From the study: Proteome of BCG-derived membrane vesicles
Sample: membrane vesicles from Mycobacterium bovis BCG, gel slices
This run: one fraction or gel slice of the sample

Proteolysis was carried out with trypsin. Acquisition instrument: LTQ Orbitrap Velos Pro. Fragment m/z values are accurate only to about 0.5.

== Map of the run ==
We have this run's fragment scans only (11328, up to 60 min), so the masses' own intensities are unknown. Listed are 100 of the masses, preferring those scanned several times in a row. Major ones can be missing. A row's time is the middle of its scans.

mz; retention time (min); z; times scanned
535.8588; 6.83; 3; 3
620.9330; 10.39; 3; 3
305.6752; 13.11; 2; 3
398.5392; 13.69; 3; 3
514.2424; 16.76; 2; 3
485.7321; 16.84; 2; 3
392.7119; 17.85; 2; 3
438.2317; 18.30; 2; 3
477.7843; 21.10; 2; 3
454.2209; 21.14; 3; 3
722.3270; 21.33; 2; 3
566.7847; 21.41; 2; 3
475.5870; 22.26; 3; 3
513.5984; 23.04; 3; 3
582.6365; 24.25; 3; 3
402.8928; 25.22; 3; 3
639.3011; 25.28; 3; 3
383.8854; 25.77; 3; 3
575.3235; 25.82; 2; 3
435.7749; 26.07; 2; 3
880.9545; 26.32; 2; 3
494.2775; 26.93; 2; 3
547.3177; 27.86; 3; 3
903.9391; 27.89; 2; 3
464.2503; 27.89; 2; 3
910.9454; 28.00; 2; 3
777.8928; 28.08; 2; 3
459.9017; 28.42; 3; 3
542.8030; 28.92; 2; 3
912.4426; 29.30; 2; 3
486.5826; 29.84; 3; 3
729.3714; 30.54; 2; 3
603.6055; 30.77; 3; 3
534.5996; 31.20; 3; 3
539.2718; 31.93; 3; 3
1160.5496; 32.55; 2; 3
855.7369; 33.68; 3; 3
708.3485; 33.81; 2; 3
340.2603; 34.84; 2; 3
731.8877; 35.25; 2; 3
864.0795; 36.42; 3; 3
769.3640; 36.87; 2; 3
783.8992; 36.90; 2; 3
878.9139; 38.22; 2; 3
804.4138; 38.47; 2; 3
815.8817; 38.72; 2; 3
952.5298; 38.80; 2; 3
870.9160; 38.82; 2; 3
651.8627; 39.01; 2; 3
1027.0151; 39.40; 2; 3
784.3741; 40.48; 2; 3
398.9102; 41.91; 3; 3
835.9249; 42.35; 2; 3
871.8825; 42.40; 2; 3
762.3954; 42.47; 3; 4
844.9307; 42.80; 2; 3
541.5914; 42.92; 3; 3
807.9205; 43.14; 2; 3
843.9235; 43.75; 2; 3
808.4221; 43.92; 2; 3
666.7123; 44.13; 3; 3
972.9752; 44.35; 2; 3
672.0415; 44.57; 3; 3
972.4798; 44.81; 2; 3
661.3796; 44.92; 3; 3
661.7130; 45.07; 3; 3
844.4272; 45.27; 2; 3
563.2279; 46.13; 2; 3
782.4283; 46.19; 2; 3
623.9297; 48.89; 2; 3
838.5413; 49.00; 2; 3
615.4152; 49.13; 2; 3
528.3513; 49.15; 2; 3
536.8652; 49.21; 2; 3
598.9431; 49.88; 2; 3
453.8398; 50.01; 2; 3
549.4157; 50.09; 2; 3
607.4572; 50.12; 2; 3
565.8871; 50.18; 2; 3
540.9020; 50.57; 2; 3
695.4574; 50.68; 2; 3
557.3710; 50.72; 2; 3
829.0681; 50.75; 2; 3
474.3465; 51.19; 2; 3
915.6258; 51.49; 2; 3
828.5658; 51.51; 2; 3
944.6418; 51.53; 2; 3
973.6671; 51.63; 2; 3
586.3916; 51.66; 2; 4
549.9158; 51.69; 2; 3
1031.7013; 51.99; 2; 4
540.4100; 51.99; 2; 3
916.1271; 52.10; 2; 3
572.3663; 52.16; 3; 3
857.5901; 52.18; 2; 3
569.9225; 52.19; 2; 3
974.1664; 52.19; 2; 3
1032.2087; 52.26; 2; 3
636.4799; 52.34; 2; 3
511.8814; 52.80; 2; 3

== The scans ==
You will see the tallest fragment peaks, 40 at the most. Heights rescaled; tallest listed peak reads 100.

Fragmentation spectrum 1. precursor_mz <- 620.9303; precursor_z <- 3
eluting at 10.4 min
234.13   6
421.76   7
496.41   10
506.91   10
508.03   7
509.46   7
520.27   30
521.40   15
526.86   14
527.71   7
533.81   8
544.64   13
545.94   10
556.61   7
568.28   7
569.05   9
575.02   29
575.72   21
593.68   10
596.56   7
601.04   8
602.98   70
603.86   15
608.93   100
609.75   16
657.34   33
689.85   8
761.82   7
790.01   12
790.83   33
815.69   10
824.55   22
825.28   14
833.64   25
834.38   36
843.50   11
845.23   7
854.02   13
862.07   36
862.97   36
What it could be: {"HGSGSGHSSSHGQ(+0.98)HGSGSGR": "more likely than not"}
Ions assigned:
| m/z | ion |
|---|---|
| 520.27 | y6 |
| 657.34 | y7 |
| 843.50 | y9 |
| 689.85 | y14++ |
| 761.82 | y16++ |
| 556.61 | y18+++ |
| 862.07 | y19++ |
| 602.98 | b13++ |
| 815.69 | b18++ |

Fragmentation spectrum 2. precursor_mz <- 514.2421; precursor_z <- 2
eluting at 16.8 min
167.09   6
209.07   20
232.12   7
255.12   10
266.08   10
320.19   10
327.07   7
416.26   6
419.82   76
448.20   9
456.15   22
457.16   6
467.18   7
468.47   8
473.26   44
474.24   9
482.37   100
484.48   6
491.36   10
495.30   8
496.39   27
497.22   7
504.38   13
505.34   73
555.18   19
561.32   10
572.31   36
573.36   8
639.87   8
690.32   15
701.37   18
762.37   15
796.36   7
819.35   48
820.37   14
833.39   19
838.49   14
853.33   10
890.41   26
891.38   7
What it could be: {"(+42.01)-M(+15.99)HEVGGPSR": "highly likely"}
Ions assigned:
| m/z | ion |
|---|---|
| 416.26 | y4 |
| 209.07 | y4++ |
| 473.26 | y5 |
| 572.31 | y6 |
| 701.37 | y7 |
| 838.49 | y8 |
| 419.82 | y8++ |
| 327.07 | b2 |
| 456.15 | b3 |
| 555.18 | b4 |
| 853.33 | b8 |
| 505.34 | precursor-H2O++ |
| 457.16 | b3 13C |
| 474.24 | y5 13C |
| 573.36 | y6 13C |

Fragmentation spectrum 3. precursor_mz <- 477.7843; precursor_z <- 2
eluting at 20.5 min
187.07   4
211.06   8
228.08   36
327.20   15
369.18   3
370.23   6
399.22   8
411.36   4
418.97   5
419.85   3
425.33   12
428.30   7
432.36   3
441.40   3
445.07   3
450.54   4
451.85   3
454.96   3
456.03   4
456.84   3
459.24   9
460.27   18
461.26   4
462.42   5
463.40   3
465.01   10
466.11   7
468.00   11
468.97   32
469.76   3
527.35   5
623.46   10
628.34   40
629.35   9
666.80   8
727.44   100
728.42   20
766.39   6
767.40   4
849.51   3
What it could be: {"VQVTKPPVS": "almost certain"}
Ions assigned:
| m/z | ion |
|---|---|
| 399.22 | y4 |
| 527.35 | y5 |
| 628.34 | y6 |
| 727.44 | y7 |
| 228.08 | b2 |
| 327.20 | b3 |
| 428.30 | b4 |
| 849.51 | b8 |
| 425.33 | b8++ |
| 187.07 | y2-H2O |
| 211.06 | b2-NH3 |
| 411.36 | b4-NH3 |
| 468.97 | precursor-H2O++ |
| 629.35 | y6 13C |
| 728.42 | y7 13C |

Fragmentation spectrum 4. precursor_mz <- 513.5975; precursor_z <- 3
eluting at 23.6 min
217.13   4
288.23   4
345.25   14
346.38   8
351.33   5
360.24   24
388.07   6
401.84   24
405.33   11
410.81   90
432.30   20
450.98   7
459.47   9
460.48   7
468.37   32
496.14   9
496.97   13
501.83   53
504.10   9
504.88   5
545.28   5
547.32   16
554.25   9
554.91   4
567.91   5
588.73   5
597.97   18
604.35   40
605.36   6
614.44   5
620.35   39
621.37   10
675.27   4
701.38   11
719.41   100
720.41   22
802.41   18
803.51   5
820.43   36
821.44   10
What it could be: {"KLYSQVTDGDSGLR": "almost certain"}
Ions assigned:
| m/z | ion |
|---|---|
| 288.23 | y2 |
| 345.25 | y3 |
| 432.30 | y4 |
| 547.32 | y5 |
| 604.35 | y6 |
| 820.43 | y8 |
| 567.91 | y11++ |
| 405.33 | b3 |
| 620.35 | b5 |
| 468.37 | b8++ |
| 496.97 | b9++ |
| 554.25 | b10++ |
| 597.97 | b11++ |
| 459.47 | b8-H2O++ |
| 545.28 | b10-H2O++ |
| 360.24 | y7++ or b6++ |
| 401.84 | b7-H2O++ or y8-H2O++ |
| 410.81 | y8++ or b7++ |
| 701.38 | y7-H2O or b6-H2O |
| 719.41 | y7 or b6 |
| 802.41 | y8-H2O or b7-H2O |
| 605.36 | y6 13C |
| 621.37 | b5 13C |
| 821.44 | y8 13C |

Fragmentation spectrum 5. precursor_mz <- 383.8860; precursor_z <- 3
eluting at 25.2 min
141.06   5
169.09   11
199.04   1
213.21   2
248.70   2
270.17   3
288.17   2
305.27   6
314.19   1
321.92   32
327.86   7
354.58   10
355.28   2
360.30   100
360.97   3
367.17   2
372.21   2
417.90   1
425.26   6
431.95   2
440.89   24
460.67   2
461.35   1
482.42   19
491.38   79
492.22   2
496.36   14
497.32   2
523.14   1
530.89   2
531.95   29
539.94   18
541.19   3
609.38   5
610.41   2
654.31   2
What it could be: {"APTN(+0.98)GVIAHLR": "highly likely"}
Ions assigned:
| m/z | ion |
|---|---|
| 288.17 | y2 |
| 425.26 | y3 |
| 496.36 | y4 |
| 609.38 | y5 |
| 305.27 | y5++ |
| 440.89 | y8++ |
| 491.38 | y9++ |
| 539.94 | y10++ |
| 360.30 | y10+++ |
| 169.09 | b2 |
| 654.31 | b7 |
| 482.42 | y9-H2O++ |
| 367.17 | b4-H2O |
| 141.06 | a2 |
| 497.32 | y4 13C |
| 610.41 | y5 13C |

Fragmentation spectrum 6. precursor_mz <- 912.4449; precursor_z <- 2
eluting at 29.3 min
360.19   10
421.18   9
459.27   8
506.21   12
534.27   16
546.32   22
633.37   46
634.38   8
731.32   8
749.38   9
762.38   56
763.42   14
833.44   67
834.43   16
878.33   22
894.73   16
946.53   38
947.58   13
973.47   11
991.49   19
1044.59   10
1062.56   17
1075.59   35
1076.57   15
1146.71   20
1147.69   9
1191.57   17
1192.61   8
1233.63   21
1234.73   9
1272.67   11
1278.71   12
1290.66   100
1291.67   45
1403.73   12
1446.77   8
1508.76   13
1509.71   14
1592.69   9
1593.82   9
What it could be: {"YAN(+0.98)AIGSAELAESSVQGR": "highly likely"}
Ions assigned:
| m/z | ion |
|---|---|
| 360.19 | y3 |
| 459.27 | y4 |
| 546.32 | y5 |
| 633.37 | y6 |
| 762.38 | y7 |
| 833.44 | y8 |
| 946.53 | y9 |
| 1075.59 | y10 |
| 1146.71 | y11 |
| 1233.63 | y12 |
| 1290.66 | y13 |
| 1403.73 | y14 |
| 421.18 | b4 |
| 534.27 | b5 |
| 749.38 | b8 |
| 878.33 | b9 |
| 991.49 | b10 |
| 1062.56 | b11 |
| 1191.57 | b12 |
| 1278.71 | b13 |
| 1592.69 | b16 |
| 1272.67 | y13-H2O |
| 731.32 | b8-H2O |
| 973.47 | b10-H2O |
| 1044.59 | b11-H2O |
| 1446.77 | b15-H2O |
| 506.21 | a5 |
| 634.38 | y6 13C |
| 763.42 | y7 13C |
| 834.43 | y8 13C |
| 947.58 | y9 13C |
| 1076.57 | y10 13C |
| 1147.69 | y11 13C |
| 1192.61 | b12 13C |
| 1234.73 | y12 13C |
| 1291.67 | y13 13C |
| 1593.82 | b16 13C |

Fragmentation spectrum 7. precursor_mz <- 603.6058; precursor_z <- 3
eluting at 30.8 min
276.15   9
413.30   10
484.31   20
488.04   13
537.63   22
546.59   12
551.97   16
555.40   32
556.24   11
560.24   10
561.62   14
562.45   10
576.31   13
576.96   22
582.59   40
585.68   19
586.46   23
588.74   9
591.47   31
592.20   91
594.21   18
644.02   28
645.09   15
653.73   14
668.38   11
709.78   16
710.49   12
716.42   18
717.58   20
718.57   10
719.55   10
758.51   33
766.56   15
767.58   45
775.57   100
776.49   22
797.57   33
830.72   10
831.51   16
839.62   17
What it could be: {"MQDNW(+31.99)GFTELAAHTR": "more likely than not"}
Ions assigned:
| m/z | ion |
|---|---|
| 276.15 | y2 |
| 413.30 | y3 |
| 484.31 | y4 |
| 555.40 | y5 |
| 668.38 | y6 |
| 797.57 | y7 |
| 551.97 | y10++ |
| 775.57 | y13++ |
| 839.62 | y14++ |
| 560.24 | y14+++ |
| 767.58 | b13++ |
| 758.51 | b13-H2O++ |
| 556.24 | y5 13C |

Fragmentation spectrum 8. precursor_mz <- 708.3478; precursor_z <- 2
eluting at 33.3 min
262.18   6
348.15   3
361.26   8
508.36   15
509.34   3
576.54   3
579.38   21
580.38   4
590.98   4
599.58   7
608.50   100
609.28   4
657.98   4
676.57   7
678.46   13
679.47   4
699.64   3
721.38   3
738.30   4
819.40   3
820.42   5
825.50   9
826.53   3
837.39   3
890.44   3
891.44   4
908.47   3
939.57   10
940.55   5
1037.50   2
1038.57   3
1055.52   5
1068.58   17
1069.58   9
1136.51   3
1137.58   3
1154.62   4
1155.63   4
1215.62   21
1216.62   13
What it could be: {"TVM(+15.99)ENFVAFVDK": "almost certain"}
Ions assigned:
| m/z | ion |
|---|---|
| 262.18 | y2 |
| 361.26 | y3 |
| 508.36 | y4 |
| 579.38 | y5 |
| 678.46 | y6 |
| 825.50 | y7 |
| 939.57 | y8 |
| 1068.58 | y9 |
| 1215.62 | y10 |
| 608.50 | y10++ |
| 657.98 | y11++ |
| 348.15 | b3 |
| 738.30 | b6 |
| 837.39 | b7 |
| 908.47 | b8 |
| 1055.52 | b9 |
| 1154.62 | b10 |
| 721.38 | b6-NH3 |
| 819.40 | b7-H2O |
| 820.42 | b7-NH3 |
| 890.44 | b8-H2O |
| 891.44 | b8-NH3 |
| 1037.50 | b9-H2O |
| 1038.57 | b9-NH3 |
| 1136.51 | b10-H2O |
| 509.34 | y4 13C |
| 580.38 | y5 13C |
| 679.47 | y6 13C |
| 826.53 | y7 13C |
| 940.55 | y8 13C |
| 1069.58 | y9 13C |
| 1155.63 | b10 13C |
| 1216.62 | y10 13C |

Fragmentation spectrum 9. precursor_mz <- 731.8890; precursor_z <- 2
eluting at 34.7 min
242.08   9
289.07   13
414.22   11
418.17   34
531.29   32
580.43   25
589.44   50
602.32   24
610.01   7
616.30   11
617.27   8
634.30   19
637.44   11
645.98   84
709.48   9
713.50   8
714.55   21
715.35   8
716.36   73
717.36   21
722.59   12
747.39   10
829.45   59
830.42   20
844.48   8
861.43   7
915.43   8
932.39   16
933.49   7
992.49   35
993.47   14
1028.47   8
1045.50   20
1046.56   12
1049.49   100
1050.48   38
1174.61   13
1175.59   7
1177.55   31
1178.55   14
What it could be: {"TAIQGYLNALENR": "almost certain"}
Ions assigned:
| m/z | ion |
|---|---|
| 289.07 | y2 |
| 418.17 | y3 |
| 531.29 | y4 |
| 602.32 | y5 |
| 716.36 | y6 |
| 829.45 | y7 |
| 992.49 | y8 |
| 1049.49 | y9 |
| 1177.55 | y10 |
| 589.44 | y10++ |
| 645.98 | y11++ |
| 414.22 | b4 |
| 634.30 | b6 |
| 747.39 | b7 |
| 861.43 | b8 |
| 932.39 | b9 |
| 1045.50 | b10 |
| 1174.61 | b11 |
| 580.43 | y10-H2O++ |
| 616.30 | b6-H2O |
| 844.48 | b8-NH3 |
| 915.43 | b9-NH3 |
| 1028.47 | b10-NH3 |
| 717.36 | y6 13C |
| 830.42 | y7 13C |
| 933.49 | b9 13C |
| 993.47 | y8 13C |
| 1046.56 | b10 13C |
| 1050.48 | y9 13C |
| 1175.59 | b11 13C |
| 1178.55 | y10 13C |

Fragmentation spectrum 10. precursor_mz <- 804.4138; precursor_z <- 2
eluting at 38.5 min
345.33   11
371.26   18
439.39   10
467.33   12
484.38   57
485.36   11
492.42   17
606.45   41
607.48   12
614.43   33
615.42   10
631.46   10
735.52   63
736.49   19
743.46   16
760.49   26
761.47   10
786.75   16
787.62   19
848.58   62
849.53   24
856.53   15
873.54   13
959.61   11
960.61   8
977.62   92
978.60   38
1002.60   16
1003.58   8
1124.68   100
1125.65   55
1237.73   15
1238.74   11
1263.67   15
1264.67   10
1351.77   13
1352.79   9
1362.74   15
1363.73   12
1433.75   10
What it could be: {"(+57.02)-AGANLFELENFVAR": "more likely than not"}
Ions assigned:
| m/z | ion |
|---|---|
| 345.33 | y3 |
| 492.42 | y4 |
| 606.45 | y5 |
| 735.52 | y6 |
| 848.58 | y7 |
| 977.62 | y8 |
| 1124.68 | y9 |
| 1237.73 | y10 |
| 1351.77 | y11 |
| 371.26 | b4 |
| 484.38 | b5 |
| 631.46 | b6 |
| 760.49 | b7 |
| 873.54 | b8 |
| 1002.60 | b9 |
| 1263.67 | b11 |
| 1362.74 | b12 |
| 1433.75 | b13 |
| 959.61 | y8-H2O |
| 467.33 | b5-NH3 |
| 614.43 | b6-NH3 |
| 743.46 | b7-NH3 |
| 856.53 | b8-NH3 |
| 485.36 | b5 13C |
| 607.48 | y5 13C |
| 615.42 | b6-NH3 13C |
| 736.49 | y6 13C |
| 761.47 | b7 13C |
| 849.53 | y7 13C |
| 978.60 | y8 13C |
| 1003.58 | b9 13C |
| 1125.65 | y9 13C |
| 1238.74 | y10 13C |
| 1264.67 | b11 13C |
| 1352.79 | y11 13C |
| 1363.73 | b12 13C |

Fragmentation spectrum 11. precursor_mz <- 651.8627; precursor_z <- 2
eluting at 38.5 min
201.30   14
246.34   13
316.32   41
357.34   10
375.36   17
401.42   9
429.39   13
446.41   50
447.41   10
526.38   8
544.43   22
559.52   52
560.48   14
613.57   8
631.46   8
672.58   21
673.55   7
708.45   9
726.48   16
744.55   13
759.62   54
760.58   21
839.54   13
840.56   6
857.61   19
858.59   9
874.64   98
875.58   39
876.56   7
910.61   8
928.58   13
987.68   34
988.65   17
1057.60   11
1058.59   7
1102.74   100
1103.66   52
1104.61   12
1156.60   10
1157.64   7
What it could be: {"SLDLDSIIAEVK": "almost certain"}
Ions assigned:
| m/z | ion |
|---|---|
| 246.34 | y2 |
| 375.36 | y3 |
| 446.41 | y4 |
| 559.52 | y5 |
| 672.58 | y6 |
| 759.62 | y7 |
| 874.64 | y8 |
| 987.68 | y9 |
| 1102.74 | y10 |
| 201.30 | b2 |
| 316.32 | b3 |
| 429.39 | b4 |
| 544.43 | b5 |
| 631.46 | b6 |
| 744.55 | b7 |
| 857.61 | b8 |
| 928.58 | b9 |
| 1057.60 | b10 |
| 357.34 | y3-H2O |
| 526.38 | b5-H2O |
| 726.48 | b7-H2O |
| 839.54 | b8-H2O |
| 910.61 | b9-H2O |
| 401.42 | a4 |
| 447.41 | y4 13C |
| 560.48 | y5 13C |
| 673.55 | y6 13C |
| 760.58 | y7 13C |
| 858.59 | b8 13C |
| 875.58 | y8 13C |
| 988.65 | y9 13C |
| 1058.59 | b10 13C |
| 1103.66 | y10 13C |

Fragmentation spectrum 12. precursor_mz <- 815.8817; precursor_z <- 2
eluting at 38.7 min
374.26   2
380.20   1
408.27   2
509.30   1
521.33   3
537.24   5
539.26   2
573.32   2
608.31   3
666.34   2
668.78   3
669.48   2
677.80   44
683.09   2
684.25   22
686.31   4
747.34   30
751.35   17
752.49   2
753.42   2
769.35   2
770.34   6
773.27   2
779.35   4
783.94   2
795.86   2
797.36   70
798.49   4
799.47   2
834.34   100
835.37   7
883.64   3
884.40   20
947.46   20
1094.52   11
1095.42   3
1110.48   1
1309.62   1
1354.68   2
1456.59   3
What it could be: {"(+42.01)-SFPYFISPEQAM(+15.99)R": "almost certain"}
Ions assigned:
| m/z | ion |
|---|---|
| 521.33 | y4 |
| 747.34 | y6 |
| 834.34 | y7 |
| 947.46 | y8 |
| 1094.52 | y9 |
| 677.80 | y11++ |
| 751.35 | y12++ |
| 537.24 | b4 |
| 684.25 | b5 |
| 797.36 | b6 |
| 884.40 | b7 |
| 1110.48 | b9 |
| 1309.62 | b11 |
| 1456.59 | b12 |
| 668.78 | y11-H2O++ |
| 779.35 | b6-H2O |
| 798.49 | b6 13C |
| 835.37 | y7 13C |
| 1095.42 | y9 13C |

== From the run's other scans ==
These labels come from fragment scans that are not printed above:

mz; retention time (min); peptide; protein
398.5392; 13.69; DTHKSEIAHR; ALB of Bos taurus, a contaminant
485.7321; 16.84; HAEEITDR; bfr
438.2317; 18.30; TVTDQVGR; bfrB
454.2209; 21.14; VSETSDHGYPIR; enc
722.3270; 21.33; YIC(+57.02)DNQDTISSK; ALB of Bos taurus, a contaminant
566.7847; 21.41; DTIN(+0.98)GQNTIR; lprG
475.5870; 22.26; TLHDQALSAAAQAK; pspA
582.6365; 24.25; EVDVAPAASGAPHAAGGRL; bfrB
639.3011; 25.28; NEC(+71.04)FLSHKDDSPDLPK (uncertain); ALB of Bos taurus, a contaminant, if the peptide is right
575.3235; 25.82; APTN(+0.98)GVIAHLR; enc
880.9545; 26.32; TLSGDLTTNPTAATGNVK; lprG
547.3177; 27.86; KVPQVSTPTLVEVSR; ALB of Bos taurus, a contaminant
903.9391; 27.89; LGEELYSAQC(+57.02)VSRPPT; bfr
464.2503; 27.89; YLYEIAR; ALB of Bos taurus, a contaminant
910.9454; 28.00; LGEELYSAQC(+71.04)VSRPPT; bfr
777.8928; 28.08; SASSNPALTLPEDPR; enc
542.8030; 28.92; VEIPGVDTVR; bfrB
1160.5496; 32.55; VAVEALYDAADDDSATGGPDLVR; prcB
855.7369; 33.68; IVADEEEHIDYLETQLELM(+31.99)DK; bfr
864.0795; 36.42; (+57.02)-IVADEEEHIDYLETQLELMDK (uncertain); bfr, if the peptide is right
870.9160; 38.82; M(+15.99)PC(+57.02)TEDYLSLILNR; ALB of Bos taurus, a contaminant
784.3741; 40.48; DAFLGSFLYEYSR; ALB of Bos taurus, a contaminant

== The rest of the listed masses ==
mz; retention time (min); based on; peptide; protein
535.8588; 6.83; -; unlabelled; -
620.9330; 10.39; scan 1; HGSGSGHSSSHGQ(+0.98)HGSGSGR (uncertain); HRNR of Homo sapiens, a contaminant, if the peptide is right
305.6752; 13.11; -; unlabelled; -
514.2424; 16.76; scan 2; (+42.01)-M(+15.99)HEVGGPSR; Transmembrane protein (A0A2I7WC58)
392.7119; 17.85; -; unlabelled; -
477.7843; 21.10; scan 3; VQVTKPPVS; lprG
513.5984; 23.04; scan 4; KLYSQVTDGDSGLR; prcB
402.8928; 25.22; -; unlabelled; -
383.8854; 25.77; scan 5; APTN(+0.98)GVIAHLR; enc
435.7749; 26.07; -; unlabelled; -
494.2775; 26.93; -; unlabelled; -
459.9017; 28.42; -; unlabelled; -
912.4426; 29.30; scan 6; YAN(+0.98)AIGSAELAESSVQGR; pspA
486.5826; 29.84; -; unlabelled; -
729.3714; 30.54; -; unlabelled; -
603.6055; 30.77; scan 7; MQDNW(+31.99)GFTELAAHTR (uncertain); bfr, if the peptide is right
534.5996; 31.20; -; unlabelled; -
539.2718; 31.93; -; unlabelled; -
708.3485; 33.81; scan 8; TVM(+15.99)ENFVAFVDK; ALB of Bos taurus, a contaminant
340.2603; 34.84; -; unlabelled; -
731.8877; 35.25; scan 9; TAIQGYLNALENR; Rv2203
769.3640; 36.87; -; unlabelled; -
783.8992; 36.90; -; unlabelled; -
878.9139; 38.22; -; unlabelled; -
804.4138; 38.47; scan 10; (+57.02)-AGANLFELENFVAR (uncertain); bfrB, if the peptide is right
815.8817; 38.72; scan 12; (+42.01)-SFPYFISPEQAM(+15.99)R; prcA
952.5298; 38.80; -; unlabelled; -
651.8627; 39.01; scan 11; SLDLDSIIAEVK; KRT1 of Homo sapiens (or a close relative), a contaminant
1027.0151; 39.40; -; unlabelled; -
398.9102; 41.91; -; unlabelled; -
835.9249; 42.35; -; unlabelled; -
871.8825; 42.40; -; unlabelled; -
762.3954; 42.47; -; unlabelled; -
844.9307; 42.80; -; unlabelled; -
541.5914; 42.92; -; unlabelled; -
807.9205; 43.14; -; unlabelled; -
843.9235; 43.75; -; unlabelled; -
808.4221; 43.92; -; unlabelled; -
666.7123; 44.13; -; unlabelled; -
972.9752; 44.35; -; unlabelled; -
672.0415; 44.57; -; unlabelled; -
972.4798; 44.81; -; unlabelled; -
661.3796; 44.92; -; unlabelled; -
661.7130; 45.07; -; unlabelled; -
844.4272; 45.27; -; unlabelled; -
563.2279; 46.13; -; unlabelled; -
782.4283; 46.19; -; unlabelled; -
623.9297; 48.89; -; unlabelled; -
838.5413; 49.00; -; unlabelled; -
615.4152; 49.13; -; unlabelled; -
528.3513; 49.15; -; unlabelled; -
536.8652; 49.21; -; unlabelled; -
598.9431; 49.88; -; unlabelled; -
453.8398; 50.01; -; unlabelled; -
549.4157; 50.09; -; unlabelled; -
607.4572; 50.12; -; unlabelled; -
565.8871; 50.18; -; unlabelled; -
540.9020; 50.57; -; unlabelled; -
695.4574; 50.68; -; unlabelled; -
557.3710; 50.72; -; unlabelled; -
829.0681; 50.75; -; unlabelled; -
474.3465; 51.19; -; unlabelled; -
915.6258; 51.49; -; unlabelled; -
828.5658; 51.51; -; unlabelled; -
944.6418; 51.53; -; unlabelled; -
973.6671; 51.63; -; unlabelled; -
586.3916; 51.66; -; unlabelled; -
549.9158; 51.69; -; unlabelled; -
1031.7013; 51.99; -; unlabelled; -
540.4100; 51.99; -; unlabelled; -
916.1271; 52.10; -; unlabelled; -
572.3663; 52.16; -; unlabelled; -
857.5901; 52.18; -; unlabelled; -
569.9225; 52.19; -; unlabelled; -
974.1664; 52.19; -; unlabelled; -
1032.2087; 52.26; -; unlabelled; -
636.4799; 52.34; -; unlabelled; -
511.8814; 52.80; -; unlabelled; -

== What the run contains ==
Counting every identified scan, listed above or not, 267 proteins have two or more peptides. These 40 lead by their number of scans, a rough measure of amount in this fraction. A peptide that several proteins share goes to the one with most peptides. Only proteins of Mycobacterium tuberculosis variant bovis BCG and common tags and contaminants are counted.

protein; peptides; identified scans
Albumin (ALB, P02769, Bos taurus), a common contaminant; 144; 386
Bacterioferritin BfrA (bfr, P9WPQ9); 34; 179
Type 1 encapsulin shell protein (enc, I6WZG6); 43; 151
PspA protein (pspA, P9WHP5); 29; 128
Bacterioferritin BfrB (bfrB, P9WNE5); 30; 106
Keratin, type II cytoskeletal 1 (KRT1, P04264, Homo sapiens), a common contaminant; 47; 82
Trypsin (P00761, Sus scrofa), a common contaminant; 18; 79
Glutamine synthetase (glnA1, P9WN39); 33; 76
Keratin, type I cytoskeletal 9 (KRT9, P35527, Homo sapiens), a common contaminant; 39; 73
Cell surface glycolipoprotein MPT83 (mpt83, P9WNF3); 20; 73
Hornerin (HRNR, Q86YZ3, Homo sapiens), a common contaminant; 35; 64
Keratin, type I cytoskeletal 10 (KRT10, P13645, Homo sapiens), a common contaminant; 36; 58
Proteasome subunit beta (prcB, P9WHT9); 21; 58
Proteasome subunit alpha (prcA, P9WHU1); 20; 54
Keratin, type II cytoskeletal 2 epidermal (KRT2, P35908, Homo sapiens), a common contaminant; 34; 50
Isocitrate lyase 2 (icl2, Q8VJU4); 36; 48
U0002a (Q50448); 25; 42
Dye-decolorizing peroxidase (dyp, I6Y4U9); 17; 36
Lipoarabinomannan carrier protein LprG (lprG, P9WK45); 8; 32
tRNA (adenine(58)-N(1))-methyltransferase TrmI (trmI, P9WFZ1); 16; 30
Putative phthiocerol dimycocerosate transporter LppX (lppX, P9WK65); 16; 29
Glutamine synthetase (glnA4, A0A045IFV7); 19; 28
Possible protease IV SppA (Endopeptidase IV) (Signal peptide peptidase) (sppA, P95072); 22; 27
Putative diacylated glycolipid transporter LprF (lprF, P9WK47); 14; 27
DNA topoisomerase 1 (topA, P9WG49); 21; 24
Probable M18 family aminopeptidase 2 (apeB, P9WHT1); 18; 24
Uncharacterized protein Rv0088 (Rv0088, P9WM73); 15; 24
Uncharacterized protein Rv1265 (Rv1265, P9WM49); 14; 24
Succinate dehydrogenase (sdhA_1, A0A045J128); 17; 23
L-glutamate gamma-semialdehyde dehydrogenase (rocA, O50443); 17; 23
Uncharacterized HTH-type transcriptional regulator Rv0043c (Rv0043c, P9WMG9); 13; 23
Transcriptional regulator MraZ (mraZ, P9WJN9); 13; 23
Alkylhydroperoxidase AhpD family core domain-containing protein (A4S10_00491, A0A045HTV1); 12; 23
Conserved protein (Rv2054, O86353); 15; 22
Succinate dehydrogenase (frdB_2, A0A655AIK4); 14; 22
Lipoprotein LpqH (lpqH, P9WK61); 6; 22
DNA-directed RNA polymerase subunit beta' (rpoC, P9WGY7); 17; 21
Acetoacetate decarboxylase (A4S10_03686, A0A045I4Q2); 16; 21
tRNA (guanine-N(7)-)-methyltransferase (trmB, P9WFY9); 12; 21
DNA-directed RNA polymerase subunit alpha (rpoA, P9WGZ1); 15; 20